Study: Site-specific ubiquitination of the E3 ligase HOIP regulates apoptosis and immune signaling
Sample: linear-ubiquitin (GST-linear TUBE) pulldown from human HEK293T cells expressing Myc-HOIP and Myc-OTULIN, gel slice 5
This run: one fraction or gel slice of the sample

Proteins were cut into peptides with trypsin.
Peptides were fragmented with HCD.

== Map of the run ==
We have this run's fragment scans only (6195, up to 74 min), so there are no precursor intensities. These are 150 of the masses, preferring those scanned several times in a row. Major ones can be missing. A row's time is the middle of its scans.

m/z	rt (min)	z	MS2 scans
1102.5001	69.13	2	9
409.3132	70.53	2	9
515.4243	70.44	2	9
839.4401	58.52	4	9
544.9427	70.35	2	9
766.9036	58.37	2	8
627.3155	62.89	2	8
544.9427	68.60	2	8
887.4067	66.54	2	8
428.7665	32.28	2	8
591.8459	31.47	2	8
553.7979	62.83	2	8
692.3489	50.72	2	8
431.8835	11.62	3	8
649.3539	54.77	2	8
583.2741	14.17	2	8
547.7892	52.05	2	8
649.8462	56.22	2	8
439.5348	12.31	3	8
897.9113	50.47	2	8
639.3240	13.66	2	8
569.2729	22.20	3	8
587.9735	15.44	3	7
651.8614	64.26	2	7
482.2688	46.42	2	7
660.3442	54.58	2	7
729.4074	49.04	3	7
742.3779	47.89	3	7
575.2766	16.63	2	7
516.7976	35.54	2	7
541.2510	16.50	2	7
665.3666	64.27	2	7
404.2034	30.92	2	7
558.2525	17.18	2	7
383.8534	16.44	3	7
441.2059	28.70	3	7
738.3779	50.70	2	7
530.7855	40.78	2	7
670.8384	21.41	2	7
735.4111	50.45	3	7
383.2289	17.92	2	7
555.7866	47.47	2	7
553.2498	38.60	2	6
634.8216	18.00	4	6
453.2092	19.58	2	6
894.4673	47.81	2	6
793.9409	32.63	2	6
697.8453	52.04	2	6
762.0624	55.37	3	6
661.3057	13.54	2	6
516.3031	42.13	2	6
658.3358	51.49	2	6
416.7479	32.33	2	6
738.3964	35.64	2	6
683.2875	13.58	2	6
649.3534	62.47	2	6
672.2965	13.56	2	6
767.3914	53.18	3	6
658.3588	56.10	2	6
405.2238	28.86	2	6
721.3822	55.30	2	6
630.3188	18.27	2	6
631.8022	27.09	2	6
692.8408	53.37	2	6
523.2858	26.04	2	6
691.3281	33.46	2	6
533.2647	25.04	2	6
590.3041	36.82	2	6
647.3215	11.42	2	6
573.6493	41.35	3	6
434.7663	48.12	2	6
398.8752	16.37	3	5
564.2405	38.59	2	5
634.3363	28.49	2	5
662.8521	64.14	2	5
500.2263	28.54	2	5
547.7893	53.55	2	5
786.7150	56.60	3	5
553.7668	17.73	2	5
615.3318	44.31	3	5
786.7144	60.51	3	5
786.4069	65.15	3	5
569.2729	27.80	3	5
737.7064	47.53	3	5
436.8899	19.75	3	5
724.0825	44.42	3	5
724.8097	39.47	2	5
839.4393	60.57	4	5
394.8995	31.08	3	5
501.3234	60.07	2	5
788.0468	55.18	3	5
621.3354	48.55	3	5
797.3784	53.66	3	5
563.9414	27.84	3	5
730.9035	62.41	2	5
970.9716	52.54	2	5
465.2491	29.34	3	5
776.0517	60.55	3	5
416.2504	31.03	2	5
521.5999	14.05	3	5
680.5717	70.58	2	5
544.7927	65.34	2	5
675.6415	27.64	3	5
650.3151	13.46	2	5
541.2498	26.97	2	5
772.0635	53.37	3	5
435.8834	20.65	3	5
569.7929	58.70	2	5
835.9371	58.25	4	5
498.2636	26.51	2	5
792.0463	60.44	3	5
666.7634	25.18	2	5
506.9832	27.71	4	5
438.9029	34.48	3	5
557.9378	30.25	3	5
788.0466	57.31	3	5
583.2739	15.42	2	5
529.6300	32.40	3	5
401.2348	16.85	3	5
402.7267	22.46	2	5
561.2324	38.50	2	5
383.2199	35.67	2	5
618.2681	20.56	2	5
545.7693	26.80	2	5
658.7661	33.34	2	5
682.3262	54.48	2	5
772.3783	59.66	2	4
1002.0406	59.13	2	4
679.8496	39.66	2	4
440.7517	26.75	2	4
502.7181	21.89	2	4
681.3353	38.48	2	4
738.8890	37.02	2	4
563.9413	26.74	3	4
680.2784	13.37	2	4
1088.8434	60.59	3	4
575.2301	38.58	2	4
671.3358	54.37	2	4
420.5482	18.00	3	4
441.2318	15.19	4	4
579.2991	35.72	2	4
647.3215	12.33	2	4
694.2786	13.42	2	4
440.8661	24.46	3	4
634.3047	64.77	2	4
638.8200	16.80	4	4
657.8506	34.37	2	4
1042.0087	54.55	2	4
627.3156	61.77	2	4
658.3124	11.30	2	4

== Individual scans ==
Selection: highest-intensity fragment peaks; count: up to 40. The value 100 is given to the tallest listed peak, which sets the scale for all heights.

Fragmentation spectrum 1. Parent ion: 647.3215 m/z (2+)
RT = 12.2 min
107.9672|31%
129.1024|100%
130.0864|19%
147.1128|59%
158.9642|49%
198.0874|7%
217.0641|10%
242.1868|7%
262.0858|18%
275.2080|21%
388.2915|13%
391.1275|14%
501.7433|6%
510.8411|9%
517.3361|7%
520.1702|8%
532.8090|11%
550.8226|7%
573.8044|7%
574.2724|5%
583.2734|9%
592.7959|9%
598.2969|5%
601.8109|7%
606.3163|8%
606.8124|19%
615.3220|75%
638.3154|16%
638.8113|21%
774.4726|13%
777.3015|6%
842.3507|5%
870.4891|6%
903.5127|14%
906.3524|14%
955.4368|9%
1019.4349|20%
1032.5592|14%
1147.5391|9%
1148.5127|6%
Top hit: M[+15.9949]NEEKEELKK
Confidence in the match: 0.99
Other candidates: none found
Source protein: TNFAIP3-interacting protein 1 (TNIP1, Q15025)
Peak identities:
m/z 129.10: y1-H2O
m/z 615.32: parent-CH4SO++
m/z 147.11: y1
m/z 638.81: parent-NH3++
m/z 275.21: y2
m/z 1019.43: b8
m/z 130.09: y1-NH3
m/z 262.09: b2
m/z 638.32: parent-H2O++
m/z 906.35: b7
m/z 1032.56: y8
m/z 903.51: y7
m/z 391.13: b3
m/z 774.47: y6
m/z 388.29: y3
m/z 1147.54: b9
m/z 955.44: b8-CH4SO
m/z 520.17: b4
m/z 198.09: b2-CH4SO
m/z 517.34: y4
m/z 573.80: y9++
m/z 242.19: LK internal
m/z 777.30: b6
m/z 574.27: b9++
m/z 842.35: b7-CH4SO

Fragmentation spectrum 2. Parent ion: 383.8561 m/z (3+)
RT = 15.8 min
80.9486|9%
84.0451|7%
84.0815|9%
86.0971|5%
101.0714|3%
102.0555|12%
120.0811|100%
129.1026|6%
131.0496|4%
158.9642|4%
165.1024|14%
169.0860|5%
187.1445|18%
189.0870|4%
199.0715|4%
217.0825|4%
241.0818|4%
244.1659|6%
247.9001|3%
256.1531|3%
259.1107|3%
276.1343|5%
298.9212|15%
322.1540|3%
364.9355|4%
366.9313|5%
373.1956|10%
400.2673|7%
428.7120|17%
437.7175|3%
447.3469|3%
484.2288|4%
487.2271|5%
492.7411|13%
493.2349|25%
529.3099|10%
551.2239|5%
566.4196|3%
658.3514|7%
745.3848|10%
Top hit: FQESEERPK
Confidence in the match: 0.99
Other candidates: none found
Source protein: Heat shock 70 kDa protein 4 (HSPA4, P34932)
Peak identities:
m/z 120.08: Imm-F
m/z 493.23: y8-NH3++
m/z 428.71: y7-H2O++
m/z 492.74: y8-H2O++
m/z 102.06: Imm-E
m/z 529.31: y4
m/z 745.38: y6
m/z 373.20: y6++
m/z 84.08: Imm-K-NH3
m/z 84.05: Imm-E-H2O
m/z 400.27: y3
m/z 658.35: y5
m/z 129.10: y1-H2O
m/z 244.17: y2
m/z 276.13: b2
m/z 217.08: ES internal
m/z 189.09: ES-CO internal
m/z 199.07: ES-H2O internal
m/z 437.72: y7++
m/z 256.15: y4-H2O++
m/z 101.07: Imm-Q
m/z 259.11: b2-NH3

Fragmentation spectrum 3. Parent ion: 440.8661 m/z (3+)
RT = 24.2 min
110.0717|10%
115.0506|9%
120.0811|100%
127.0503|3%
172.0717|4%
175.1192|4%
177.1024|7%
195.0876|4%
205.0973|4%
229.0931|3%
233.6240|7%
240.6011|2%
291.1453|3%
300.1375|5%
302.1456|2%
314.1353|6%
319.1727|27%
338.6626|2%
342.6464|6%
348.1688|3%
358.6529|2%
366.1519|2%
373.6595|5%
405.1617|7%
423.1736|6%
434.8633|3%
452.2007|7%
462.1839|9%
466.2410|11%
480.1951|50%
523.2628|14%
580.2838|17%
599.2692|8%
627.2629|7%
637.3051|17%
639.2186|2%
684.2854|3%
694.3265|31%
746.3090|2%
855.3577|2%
Top hit: HGGGGGGFGGGGFGSR
Confidence in the match: 0.99
Other candidates: none found
Source protein: Keratin, type II cytoskeletal 2 epidermal (KRT2, P35908) (or a close relative), a common contaminant
Peak identities:
m/z 120.08: Imm-F
m/z 480.20: b7
m/z 694.33: y8
m/z 319.17: y3
m/z 580.28: y6
m/z 637.31: y7
m/z 523.26: y5
m/z 466.24: y4
m/z 110.07: Imm-H
m/z 462.18: b7-H2O
m/z 115.05: GG internal
m/z 599.27: a8
m/z 405.16: b6-H2O
m/z 627.26: b8
m/z 177.10: GF-CO internal
m/z 233.62: y4++
m/z 452.20: a7
m/z 314.14: b8++
m/z 423.17: b6
m/z 342.65: b9++
m/z 195.09: b2
m/z 175.12: y1
m/z 205.10: GF internal
m/z 172.07: GGG internal
m/z 434.86: parent-H2O+++
m/z 684.29: b9
m/z 229.09: GGGG internal
m/z 338.66: y8-H2O++
m/z 302.15: y3-NH3
m/z 855.36: b12
m/z 240.60: b7++
m/z 366.15: b5

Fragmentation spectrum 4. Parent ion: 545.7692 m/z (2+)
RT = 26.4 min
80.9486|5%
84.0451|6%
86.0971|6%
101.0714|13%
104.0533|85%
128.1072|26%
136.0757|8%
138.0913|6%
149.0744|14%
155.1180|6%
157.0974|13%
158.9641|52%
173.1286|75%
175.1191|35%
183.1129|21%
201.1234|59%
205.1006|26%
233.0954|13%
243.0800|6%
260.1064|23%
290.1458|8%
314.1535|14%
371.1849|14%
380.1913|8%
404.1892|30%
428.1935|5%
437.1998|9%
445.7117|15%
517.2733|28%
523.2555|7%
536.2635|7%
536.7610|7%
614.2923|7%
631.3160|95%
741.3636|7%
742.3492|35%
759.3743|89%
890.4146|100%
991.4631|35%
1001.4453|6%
Top hit: VTMQNLNDR
Confidence in the match: 0.99
Other candidates: none found
Source protein: Keratin, type I cytoskeletal 10 (KRT10, P13645) (or a close relative), a common contaminant
Peak identities:
m/z 890.41: y7
m/z 631.32: y5
m/z 759.37: y6
m/z 104.05: Imm-M
m/z 173.13: a2
m/z 201.12: b2
m/z 175.12: y1
m/z 742.35: y6-NH3
m/z 991.46: y8
m/z 404.19: y3
m/z 517.27: y4
m/z 205.10: TM-CO internal
m/z 260.11: MQ internal
m/z 183.11: b2-H2O
m/z 445.71: y7++
m/z 314.15: b3-H2O
m/z 371.18: y6-H2O++
m/z 101.07: Imm-Q
m/z 233.10: TM internal
m/z 437.20: y7-NH3++
m/z 290.15: y2
m/z 380.19: y6++
m/z 536.76: parent-H2O++
m/z 614.29: y5-NH3
m/z 741.36: y6-H2O
m/z 84.05: Imm-Q-NH3
m/z 86.10: Imm-L/I

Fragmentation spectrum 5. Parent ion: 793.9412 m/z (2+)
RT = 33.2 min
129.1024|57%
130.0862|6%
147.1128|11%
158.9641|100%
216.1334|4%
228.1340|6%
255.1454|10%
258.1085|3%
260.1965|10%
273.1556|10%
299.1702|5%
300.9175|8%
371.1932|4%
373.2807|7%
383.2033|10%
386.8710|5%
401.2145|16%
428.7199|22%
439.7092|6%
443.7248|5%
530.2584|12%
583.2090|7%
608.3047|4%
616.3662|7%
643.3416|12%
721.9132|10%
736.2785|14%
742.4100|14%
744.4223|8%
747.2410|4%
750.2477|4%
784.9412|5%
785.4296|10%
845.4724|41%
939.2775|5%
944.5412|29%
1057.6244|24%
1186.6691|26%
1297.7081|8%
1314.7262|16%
Top hit: KENKELTLENQIK
Confidence in the match: 0.90
Other candidates: none found
Source protein: Probable JmjC domain-containing histone demethylation protein 2C (JMJD1C, Q15652)
Peak identities:
m/z 129.10: y1-H2O
m/z 845.47: y7
m/z 742.41: b6
m/z 147.11: y1
m/z 260.20: y2
m/z 785.43: parent-NH3++
m/z 744.42: y6
m/z 130.09: y1-NH3
m/z 784.94: parent-H2O++

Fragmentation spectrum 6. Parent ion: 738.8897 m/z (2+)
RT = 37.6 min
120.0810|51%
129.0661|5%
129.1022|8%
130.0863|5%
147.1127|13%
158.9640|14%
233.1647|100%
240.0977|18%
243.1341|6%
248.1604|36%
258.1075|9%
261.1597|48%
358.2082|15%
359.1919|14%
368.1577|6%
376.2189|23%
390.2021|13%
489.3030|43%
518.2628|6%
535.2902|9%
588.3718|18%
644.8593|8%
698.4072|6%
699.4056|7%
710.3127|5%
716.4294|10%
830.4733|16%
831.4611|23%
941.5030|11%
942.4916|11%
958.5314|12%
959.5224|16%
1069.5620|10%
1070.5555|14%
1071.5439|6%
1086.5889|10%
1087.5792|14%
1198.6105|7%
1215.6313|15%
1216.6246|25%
Top hit: FLEQQNQVLETK
Confidence in the match: 0.99
Other candidates: none found
Source protein: Keratin, type II cytoskeletal 73 (KRT73, Q86Y46) (or a close relative), a common contaminant
Peak identities:
m/z 233.16: a2
m/z 120.08: Imm-F
m/z 261.16: b2
m/z 248.16: y2
m/z 1216.62: y10
m/z 831.46: y7
m/z 240.10: EQ-H2O internal
m/z 959.52: y8
m/z 359.19: y3-H2O
m/z 1070.56: y9-NH3
m/z 1087.58: y9
m/z 147.11: y1
m/z 390.20: b3
m/z 942.49: y8-NH3
m/z 941.50: y8-H2O
m/z 1069.56: y9-H2O
m/z 535.29: y9-H2O++
m/z 258.11: EQ internal
m/z 129.10: y1-H2O
m/z 1198.61: y10-H2O
m/z 699.41: y6-H2O
m/z 243.13: LE internal
m/z 518.26: b4
m/z 130.09: y1-NH3

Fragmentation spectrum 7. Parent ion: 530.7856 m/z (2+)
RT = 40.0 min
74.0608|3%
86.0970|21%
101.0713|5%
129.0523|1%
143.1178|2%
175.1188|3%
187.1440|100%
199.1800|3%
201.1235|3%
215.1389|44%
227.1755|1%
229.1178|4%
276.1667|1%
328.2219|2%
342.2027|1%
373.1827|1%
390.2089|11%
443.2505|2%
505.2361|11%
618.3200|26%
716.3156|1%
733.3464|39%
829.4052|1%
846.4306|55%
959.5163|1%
Top hit: TLLDIDNTR
Confidence in the match: 0.99
Other candidates: none found
Source protein: Keratin, type I cytoskeletal 9 (KRT9, P35527) (or a close relative), a common contaminant
Peak identities:
m/z 187.14: a2
m/z 846.43: y7
m/z 215.14: b2
m/z 733.35: y6
m/z 618.32: y5
m/z 86.10: Imm-L/I
m/z 390.21: y3
m/z 505.24: y4
m/z 229.12: LD internal
m/z 74.06: a1
m/z 175.12: y1
m/z 199.18: LL-CO internal
m/z 201.12: LD-CO internal
m/z 443.25: b4
m/z 328.22: b3
m/z 227.18: LL internal
m/z 276.17: y2
m/z 829.41: y7-NH3
m/z 716.32: y6-NH3
m/z 342.20: LLD internal
m/z 373.18: y3-NH3
m/z 959.52: y8

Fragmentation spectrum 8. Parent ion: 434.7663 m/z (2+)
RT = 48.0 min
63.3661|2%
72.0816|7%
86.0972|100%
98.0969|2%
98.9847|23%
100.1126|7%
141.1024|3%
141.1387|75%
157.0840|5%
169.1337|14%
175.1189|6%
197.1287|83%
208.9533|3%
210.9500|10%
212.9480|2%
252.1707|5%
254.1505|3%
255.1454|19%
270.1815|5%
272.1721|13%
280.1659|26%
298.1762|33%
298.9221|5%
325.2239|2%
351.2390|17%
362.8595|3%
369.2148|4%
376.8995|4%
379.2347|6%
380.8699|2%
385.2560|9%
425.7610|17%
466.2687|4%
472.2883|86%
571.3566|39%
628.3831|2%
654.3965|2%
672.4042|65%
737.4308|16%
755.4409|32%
Top hit: LSPVISPR
Confidence in the match: 0.90
Other candidates: LSPVSIPR (confidence 0.10)
The order of two neighbouring residues is in doubt.
Source protein: Isoform 5 of 3',5'-cyclic-AMP phosphodiesterase 4D (PDE4D, Q08499-6) (or a close relative)
Peak identities for the first candidate:
m/z 86.10: Imm-L/I
m/z 472.29: y4
m/z 197.13: PV internal
m/z 571.36: y5
m/z 298.18: b3
m/z 755.44: y7
m/z 280.17: b3-H2O
m/z 255.15: y2-NH3
m/z 425.76: parent-H2O++
m/z 737.43: y7-H2O
m/z 169.13: PV-CO internal
m/z 272.17: y2
m/z 72.08: Imm-V
m/z 379.23: b4-H2O
m/z 175.12: y1
m/z 270.18: a3
m/z 369.21: y7-H2O++

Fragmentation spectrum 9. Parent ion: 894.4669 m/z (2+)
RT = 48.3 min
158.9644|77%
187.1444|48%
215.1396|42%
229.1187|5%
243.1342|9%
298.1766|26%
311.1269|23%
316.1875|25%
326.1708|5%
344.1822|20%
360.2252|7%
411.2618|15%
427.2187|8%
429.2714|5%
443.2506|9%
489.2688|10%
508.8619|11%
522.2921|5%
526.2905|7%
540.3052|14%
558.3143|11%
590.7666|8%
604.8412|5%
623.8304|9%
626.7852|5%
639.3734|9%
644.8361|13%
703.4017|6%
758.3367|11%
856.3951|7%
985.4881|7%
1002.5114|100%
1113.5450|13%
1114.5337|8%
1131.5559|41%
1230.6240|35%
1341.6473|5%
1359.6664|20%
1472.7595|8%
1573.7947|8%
Top hit: TITLEVEPSDTIENVK
Confidence in the match: 0.99
Other candidates: none found
Source protein: Polyubiquitin-C (UBC, P0CG48) (or a close relative)
Peak identities:
m/z 1002.51: y9
m/z 187.14: a2
m/z 215.14: b2
m/z 1131.56: y10
m/z 1230.62: y11
m/z 298.18: b3-H2O
m/z 316.19: b3
m/z 344.18: TLE internal
m/z 1359.67: y12
m/z 411.26: b4-H2O
m/z 540.31: b5-H2O
m/z 1113.55: y10-H2O
m/z 558.31: b5
m/z 489.27: y4
m/z 243.13: LE internal
m/z 639.37: b6-H2O
m/z 443.25: TLEV internal
m/z 1573.79: y14
m/z 1472.76: y13
m/z 1114.53: y10-NH3
m/z 360.23: y3
m/z 985.49: y9-NH3
m/z 703.40: y6
m/z 229.12: EV internal
m/z 429.27: b4
m/z 326.17: VEP internal
m/z 1341.65: y12-H2O

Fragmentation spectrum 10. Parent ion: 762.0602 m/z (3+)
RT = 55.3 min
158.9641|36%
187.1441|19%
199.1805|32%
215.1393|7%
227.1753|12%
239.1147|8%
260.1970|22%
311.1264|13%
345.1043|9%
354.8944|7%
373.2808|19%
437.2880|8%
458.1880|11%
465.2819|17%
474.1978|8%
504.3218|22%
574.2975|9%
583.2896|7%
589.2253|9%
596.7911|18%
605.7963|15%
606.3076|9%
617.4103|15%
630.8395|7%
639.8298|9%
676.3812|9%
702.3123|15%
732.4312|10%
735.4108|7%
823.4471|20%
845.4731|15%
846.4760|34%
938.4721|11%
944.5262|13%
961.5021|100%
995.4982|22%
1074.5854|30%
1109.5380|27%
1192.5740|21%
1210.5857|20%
Top hit: IITHPNFN[+0.9840]GNTLDNDIMLIK
Confidence in the match: 0.99
Other candidates: none found
Source protein: Trypsin (P00761, Sus scrofa), a common contaminant
Peak identities:
m/z 961.50: y8
m/z 846.48: y7
m/z 199.18: a2
m/z 1074.59: y9
m/z 1109.54: b10
m/z 995.50: b9
m/z 260.20: y2
m/z 504.32: y4
m/z 1192.57: b11-H2O
m/z 1210.59: b11
m/z 823.45: b7
m/z 373.28: y3
m/z 187.14: y3++
m/z 596.79: b11-H2O++
m/z 465.28: b4
m/z 605.80: b11++
m/z 617.41: y5
m/z 227.18: b2
m/z 458.19: LDND internal
m/z 938.47: b8
m/z 732.43: y6
m/z 676.38: b6
m/z 345.10: DND internal
m/z 474.20: PNFN[+0.9840] internal
m/z 437.29: a4
m/z 239.11: TH internal
m/z 215.14: IT internal

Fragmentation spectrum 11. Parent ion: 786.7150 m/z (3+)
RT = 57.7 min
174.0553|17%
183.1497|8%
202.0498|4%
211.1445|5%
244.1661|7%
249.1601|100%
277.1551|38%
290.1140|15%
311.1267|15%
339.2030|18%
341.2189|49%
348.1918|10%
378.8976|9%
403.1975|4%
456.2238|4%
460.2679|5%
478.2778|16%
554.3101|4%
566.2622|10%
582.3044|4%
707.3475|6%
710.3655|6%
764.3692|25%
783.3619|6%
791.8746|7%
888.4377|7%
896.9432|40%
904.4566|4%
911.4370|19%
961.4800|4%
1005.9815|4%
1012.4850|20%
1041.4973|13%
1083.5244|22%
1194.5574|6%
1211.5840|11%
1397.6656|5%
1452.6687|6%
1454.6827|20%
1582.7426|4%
Top hit: YIAW[+31.9898]PLQGWQATFGGGDHPPK
Confidence in the match: 0.90
Other candidates: none found
Source protein: Glutathione S-transferase class-mu 26 kDa isozyme (P08515, Schistosoma japonicum)
Peak identities:
m/z 249.16: a2
m/z 341.22: y3
m/z 896.94: y17++
m/z 277.16: b2
m/z 764.37: y8
m/z 1083.52: y11
m/z 1012.49: y10
m/z 1454.68: y14
m/z 911.44: y9
m/z 339.20: PLQ internal
m/z 478.28: y4
m/z 290.11: AW[+31.9898] internal
m/z 1041.50: y19++
m/z 1211.58: y12
m/z 566.26: b4
m/z 348.19: b3
m/z 183.15: PL-CO internal
m/z 244.17: y2
m/z 888.44: y17-NH3++
m/z 791.87: y15++
m/z 783.36: y15-NH3++
m/z 710.37: PLQGWQ internal
m/z 707.35: y7
m/z 1194.56: y12-NH3
m/z 1397.67: y13
m/z 460.27: y4-H2O
m/z 211.14: PL internal
m/z 403.20: IAW[+31.9898] internal
m/z 904.46: b7
m/z 582.30: PLQGW internal
m/z 1582.74: y15
m/z 1005.98: y18++
m/z 456.22: y9++
m/z 961.48: b8

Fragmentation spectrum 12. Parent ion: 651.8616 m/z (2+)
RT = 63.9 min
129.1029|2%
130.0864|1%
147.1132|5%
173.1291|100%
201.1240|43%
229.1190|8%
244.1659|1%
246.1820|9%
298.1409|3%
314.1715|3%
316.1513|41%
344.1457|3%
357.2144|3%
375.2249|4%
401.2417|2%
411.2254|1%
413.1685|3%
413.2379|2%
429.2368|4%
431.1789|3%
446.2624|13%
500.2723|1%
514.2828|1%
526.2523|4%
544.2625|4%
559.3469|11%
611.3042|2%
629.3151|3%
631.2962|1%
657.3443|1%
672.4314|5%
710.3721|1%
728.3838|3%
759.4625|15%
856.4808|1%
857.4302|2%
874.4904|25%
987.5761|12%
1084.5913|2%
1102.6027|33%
Top hit: SLDLDSIIAEVK
Confidence in the match: 0.99
Other candidates: none found
Source protein: Keratin, type II cytoskeletal 1 (KRT1, P04264) (or a close relative), a common contaminant
Peak identities:
m/z 173.13: a2
m/z 201.12: b2
m/z 316.15: b3
m/z 1102.60: y10
m/z 874.49: y8
m/z 759.46: y7
m/z 446.26: y4
m/z 987.58: y9
m/z 559.35: y5
m/z 246.18: y2
m/z 229.12: LD internal
m/z 147.11: y1
m/z 672.43: y6
m/z 375.22: y3
m/z 429.24: b4
m/z 526.25: b5-H2O
m/z 544.26: b5
m/z 357.21: y3-H2O
m/z 344.15: DLD internal
m/z 431.18: DLDS internal
m/z 298.14: b3-H2O
m/z 314.17: IAE internal
m/z 1084.59: y10-H2O
m/z 401.24: a4
m/z 129.10: y1-H2O
m/z 413.24: IAEV internal
m/z 411.23: b4-H2O
m/z 856.48: y8-H2O
m/z 130.09: y1-NH3
m/z 631.30: b6

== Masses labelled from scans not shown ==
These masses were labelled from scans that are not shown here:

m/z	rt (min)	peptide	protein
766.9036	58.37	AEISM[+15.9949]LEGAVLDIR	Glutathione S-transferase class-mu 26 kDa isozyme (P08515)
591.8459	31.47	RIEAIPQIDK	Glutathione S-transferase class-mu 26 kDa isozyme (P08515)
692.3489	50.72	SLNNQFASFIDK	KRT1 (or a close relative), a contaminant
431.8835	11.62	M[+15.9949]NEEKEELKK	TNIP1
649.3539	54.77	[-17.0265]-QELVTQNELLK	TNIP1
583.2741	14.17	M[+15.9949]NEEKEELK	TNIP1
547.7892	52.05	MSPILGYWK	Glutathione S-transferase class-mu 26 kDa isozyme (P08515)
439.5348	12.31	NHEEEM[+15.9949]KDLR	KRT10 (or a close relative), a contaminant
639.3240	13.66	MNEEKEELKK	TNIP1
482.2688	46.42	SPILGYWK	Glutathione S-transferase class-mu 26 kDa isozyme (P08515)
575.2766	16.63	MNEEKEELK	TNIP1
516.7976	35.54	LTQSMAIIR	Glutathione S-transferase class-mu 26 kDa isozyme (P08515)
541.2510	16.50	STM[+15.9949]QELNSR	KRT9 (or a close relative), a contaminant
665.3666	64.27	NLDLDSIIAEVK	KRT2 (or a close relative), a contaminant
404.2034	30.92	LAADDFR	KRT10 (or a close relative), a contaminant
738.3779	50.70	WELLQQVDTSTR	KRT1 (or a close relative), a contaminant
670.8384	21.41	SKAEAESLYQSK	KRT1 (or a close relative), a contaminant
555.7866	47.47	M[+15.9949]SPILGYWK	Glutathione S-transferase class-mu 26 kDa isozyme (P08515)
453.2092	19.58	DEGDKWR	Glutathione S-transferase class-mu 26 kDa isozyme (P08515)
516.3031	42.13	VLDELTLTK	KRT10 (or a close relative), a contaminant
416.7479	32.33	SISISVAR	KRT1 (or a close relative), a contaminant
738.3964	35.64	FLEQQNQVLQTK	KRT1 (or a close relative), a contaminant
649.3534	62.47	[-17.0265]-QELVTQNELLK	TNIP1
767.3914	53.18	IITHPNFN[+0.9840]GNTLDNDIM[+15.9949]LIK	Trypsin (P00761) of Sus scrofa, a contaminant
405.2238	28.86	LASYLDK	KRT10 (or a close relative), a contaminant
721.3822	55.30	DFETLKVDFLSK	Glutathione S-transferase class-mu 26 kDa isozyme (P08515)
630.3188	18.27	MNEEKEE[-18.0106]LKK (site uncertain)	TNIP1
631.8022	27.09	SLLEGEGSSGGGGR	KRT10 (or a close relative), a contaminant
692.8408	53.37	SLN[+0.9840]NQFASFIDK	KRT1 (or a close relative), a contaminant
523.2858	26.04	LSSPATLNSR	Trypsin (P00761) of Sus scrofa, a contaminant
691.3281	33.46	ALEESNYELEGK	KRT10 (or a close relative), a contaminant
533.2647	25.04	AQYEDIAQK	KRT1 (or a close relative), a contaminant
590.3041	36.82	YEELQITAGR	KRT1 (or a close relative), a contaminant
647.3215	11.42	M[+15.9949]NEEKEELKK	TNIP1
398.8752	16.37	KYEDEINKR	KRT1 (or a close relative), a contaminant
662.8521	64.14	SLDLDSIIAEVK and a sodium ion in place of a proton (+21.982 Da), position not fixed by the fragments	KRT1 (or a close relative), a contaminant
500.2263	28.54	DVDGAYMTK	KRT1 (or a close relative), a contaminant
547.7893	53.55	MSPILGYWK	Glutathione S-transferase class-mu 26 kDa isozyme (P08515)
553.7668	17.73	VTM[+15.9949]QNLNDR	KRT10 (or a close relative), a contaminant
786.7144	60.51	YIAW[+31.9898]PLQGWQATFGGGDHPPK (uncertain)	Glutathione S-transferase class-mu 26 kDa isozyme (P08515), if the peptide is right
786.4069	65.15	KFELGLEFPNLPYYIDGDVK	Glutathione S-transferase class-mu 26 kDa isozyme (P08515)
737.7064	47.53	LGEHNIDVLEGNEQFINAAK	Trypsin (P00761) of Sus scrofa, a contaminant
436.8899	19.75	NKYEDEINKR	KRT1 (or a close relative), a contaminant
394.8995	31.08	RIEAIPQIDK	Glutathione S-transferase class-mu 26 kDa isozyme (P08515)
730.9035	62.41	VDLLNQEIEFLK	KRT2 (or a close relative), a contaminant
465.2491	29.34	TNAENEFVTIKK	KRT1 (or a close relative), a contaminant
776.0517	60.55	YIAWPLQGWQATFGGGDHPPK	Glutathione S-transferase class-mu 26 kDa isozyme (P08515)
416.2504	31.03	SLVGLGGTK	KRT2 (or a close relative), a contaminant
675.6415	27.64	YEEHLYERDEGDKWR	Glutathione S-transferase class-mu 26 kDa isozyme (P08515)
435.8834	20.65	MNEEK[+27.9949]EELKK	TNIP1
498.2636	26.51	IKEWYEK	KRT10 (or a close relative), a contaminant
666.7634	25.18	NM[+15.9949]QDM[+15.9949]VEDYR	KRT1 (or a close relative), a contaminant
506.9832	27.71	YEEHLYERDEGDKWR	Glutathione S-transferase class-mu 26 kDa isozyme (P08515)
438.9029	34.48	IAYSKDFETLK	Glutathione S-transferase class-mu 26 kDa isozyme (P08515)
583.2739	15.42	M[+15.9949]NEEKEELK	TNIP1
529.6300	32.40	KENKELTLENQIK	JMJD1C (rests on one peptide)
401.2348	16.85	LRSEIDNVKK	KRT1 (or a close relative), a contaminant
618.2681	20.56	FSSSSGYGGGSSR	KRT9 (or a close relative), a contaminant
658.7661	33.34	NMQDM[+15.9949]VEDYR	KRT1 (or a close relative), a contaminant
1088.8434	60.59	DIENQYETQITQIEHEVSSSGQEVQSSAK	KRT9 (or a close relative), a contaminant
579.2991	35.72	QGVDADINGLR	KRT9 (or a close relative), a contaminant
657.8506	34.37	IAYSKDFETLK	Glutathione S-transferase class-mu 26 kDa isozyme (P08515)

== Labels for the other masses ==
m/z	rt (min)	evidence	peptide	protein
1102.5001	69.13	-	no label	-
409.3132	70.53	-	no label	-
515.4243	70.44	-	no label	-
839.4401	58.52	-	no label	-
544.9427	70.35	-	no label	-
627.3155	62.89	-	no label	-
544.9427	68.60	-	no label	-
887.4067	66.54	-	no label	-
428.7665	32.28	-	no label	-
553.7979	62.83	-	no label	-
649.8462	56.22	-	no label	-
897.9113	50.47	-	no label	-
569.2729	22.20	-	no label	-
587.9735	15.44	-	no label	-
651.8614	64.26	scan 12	SLDLDSIIAEVK	KRT1 (or a close relative), a contaminant
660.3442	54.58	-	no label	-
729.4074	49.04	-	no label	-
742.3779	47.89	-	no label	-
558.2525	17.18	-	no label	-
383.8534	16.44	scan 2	FQESEERPK	HSPA4
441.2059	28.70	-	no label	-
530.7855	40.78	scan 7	TLLDIDNTR	KRT9 (or a close relative), a contaminant
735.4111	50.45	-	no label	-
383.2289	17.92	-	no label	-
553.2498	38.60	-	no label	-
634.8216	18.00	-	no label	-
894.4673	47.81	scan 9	TITLEVEPSDTIENVK	UBC (or a close relative)
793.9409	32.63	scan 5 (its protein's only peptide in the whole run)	KENKELTLENQIK	JMJD1C (rests on one peptide)
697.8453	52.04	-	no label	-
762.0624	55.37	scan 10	IITHPNFN[+0.9840]GNTLDNDIMLIK	Trypsin (P00761) of Sus scrofa, a contaminant
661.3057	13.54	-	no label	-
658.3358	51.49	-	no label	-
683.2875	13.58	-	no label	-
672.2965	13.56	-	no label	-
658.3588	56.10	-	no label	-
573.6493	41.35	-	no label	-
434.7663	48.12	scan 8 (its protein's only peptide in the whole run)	LSPVISPR	PDE4D (or a close relative) (rests on one peptide)
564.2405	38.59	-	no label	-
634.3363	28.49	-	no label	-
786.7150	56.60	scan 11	YIAW[+31.9898]PLQGWQATFGGGDHPPK	Glutathione S-transferase class-mu 26 kDa isozyme (P08515)
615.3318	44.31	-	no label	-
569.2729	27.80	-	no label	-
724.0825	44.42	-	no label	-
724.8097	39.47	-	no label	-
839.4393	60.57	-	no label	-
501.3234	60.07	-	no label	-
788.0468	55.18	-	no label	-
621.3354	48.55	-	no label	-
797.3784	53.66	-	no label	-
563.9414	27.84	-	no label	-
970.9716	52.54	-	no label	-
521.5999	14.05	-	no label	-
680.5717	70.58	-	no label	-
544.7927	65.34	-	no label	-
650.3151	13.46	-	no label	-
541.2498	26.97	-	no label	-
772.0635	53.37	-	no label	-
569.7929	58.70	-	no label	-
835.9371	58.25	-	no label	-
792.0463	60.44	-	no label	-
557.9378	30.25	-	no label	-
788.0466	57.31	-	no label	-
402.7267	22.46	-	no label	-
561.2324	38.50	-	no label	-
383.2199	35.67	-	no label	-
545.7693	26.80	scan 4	VTMQNLNDR	KRT10 (or a close relative), a contaminant
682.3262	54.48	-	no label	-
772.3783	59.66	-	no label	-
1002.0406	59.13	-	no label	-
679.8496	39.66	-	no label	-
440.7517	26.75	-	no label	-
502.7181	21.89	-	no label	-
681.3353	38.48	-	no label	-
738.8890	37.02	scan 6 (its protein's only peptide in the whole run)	FLEQQNQVLETK	KRT73 (or a close relative), a contaminant (rests on one peptide)
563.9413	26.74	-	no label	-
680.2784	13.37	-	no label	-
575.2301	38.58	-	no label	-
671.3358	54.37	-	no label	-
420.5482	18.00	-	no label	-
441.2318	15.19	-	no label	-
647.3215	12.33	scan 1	M[+15.9949]NEEKEELKK	TNIP1
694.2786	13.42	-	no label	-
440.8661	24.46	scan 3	HGGGGGGFGGGGFGSR	KRT2 (or a close relative), a contaminant
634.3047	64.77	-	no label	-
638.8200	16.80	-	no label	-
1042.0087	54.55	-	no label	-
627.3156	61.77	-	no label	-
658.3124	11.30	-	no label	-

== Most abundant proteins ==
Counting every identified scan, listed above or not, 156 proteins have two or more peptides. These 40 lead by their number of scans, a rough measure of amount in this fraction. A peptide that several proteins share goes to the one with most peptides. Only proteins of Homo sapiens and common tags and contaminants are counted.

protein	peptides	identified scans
Glutathione S-transferase class-mu 26 kDa isozyme (P08515, Schistosoma japonicum)	40	412
TNFAIP3-interacting protein 1 (TNIP1, Q15025)	9	379
Keratin, type II cytoskeletal 1 (KRT1, P04264), a common contaminant	52	262
Keratin, type I cytoskeletal 10 (KRT10, P13645), a common contaminant	47	200
Keratin, type I cytoskeletal 9 (KRT9, P35527), a common contaminant	34	164
Keratin, type II cytoskeletal 2 epidermal (KRT2, P35908), a common contaminant	41	122
Trypsin (P00761, Sus scrofa), a common contaminant	18	105
C-1-tetrahydrofolate synthase, cytoplasmic (MTHFD1, P11586)	38	65
Keratin, type II cytoskeletal 5 (KRT5, P13647), a common contaminant	29	58
Polyubiquitin-C (UBC, P0CG48) (or a close relative)	5	48
Programmed cell death 6-interacting protein (PDCD6IP, Q8WUM4)	33	46
Coatomer subunit beta' (COPB2, P35606)	20	31
Poly [ADP-ribose] polymerase 1 (PARP1, P09874)	22	29
Alanine--tRNA ligase, cytoplasmic (AARS1, P49588)	20	29
Keratin, type II cytoskeletal 4 (KRT4, P19013), a common contaminant	21	27
Keratin, type I cytoskeletal 13 (KRT13, P13646), a common contaminant	16	27
Transitional endoplasmic reticulum ATPase (VCP, P55072)	16	26
Keratin, type I cytoskeletal 16 (KRT16, P08779), a common contaminant	18	25
N-alpha-acetyltransferase 15, NatA auxiliary subunit (NAA15, Q9BXJ9)	21	24
Insulin-degrading enzyme (IDE, P14735)	20	24
Staphylococcal nuclease domain-containing protein 1 (SND1, Q7KZF4)	20	24
Sodium/potassium-transporting ATPase subunit alpha-1 (ATP1A1, P05023)	17	23
Sarcoplasmic/endoplasmic reticulum calcium ATPase 2 (ATP2A2, P16615)	15	22
Desmoplakin (DSP, P15924)	21	21
E3 ubiquitin-protein ligase RNF31 (RNF31, Q96EP0)	20	21
Keratin, type I cytoskeletal 14 (KRT14, P02533), a common contaminant	9	21
Puromycin-sensitive aminopeptidase (NPEPPS, P55786)	16	20
Transcription intermediary factor 1-beta (TRIM28, Q13263)	15	20
Exportin-2 (CSE1L, P55060)	15	19
Methionine--tRNA ligase, cytoplasmic (MARS1, P56192)	12	19
Hexokinase-1 (HK1, P19367)	18	18
Eukaryotic translation initiation factor 3 subunit C (EIF3C, Q99613)	15	17
Exportin-1 (XPO1, O14980)	15	17
Heat shock 70 kDa protein 4 (HSPA4, P34932)	14	17
Monofunctional C1-tetrahydrofolate synthase, mitochondrial (MTHFD1L, Q6UB35)	14	16
DNA mismatch repair protein Msh2 (MSH2, P43246)	13	16
Junction plakoglobin (JUP, P14923)	12	16
NAD(P) transhydrogenase, mitochondrial (NNT, Q13423)	14	15
RNA cytosine C(5)-methyltransferase NSUN2 (NSUN2, Q08J23)	11	15
Hornerin (HRNR, Q86YZ3), a common contaminant	9	15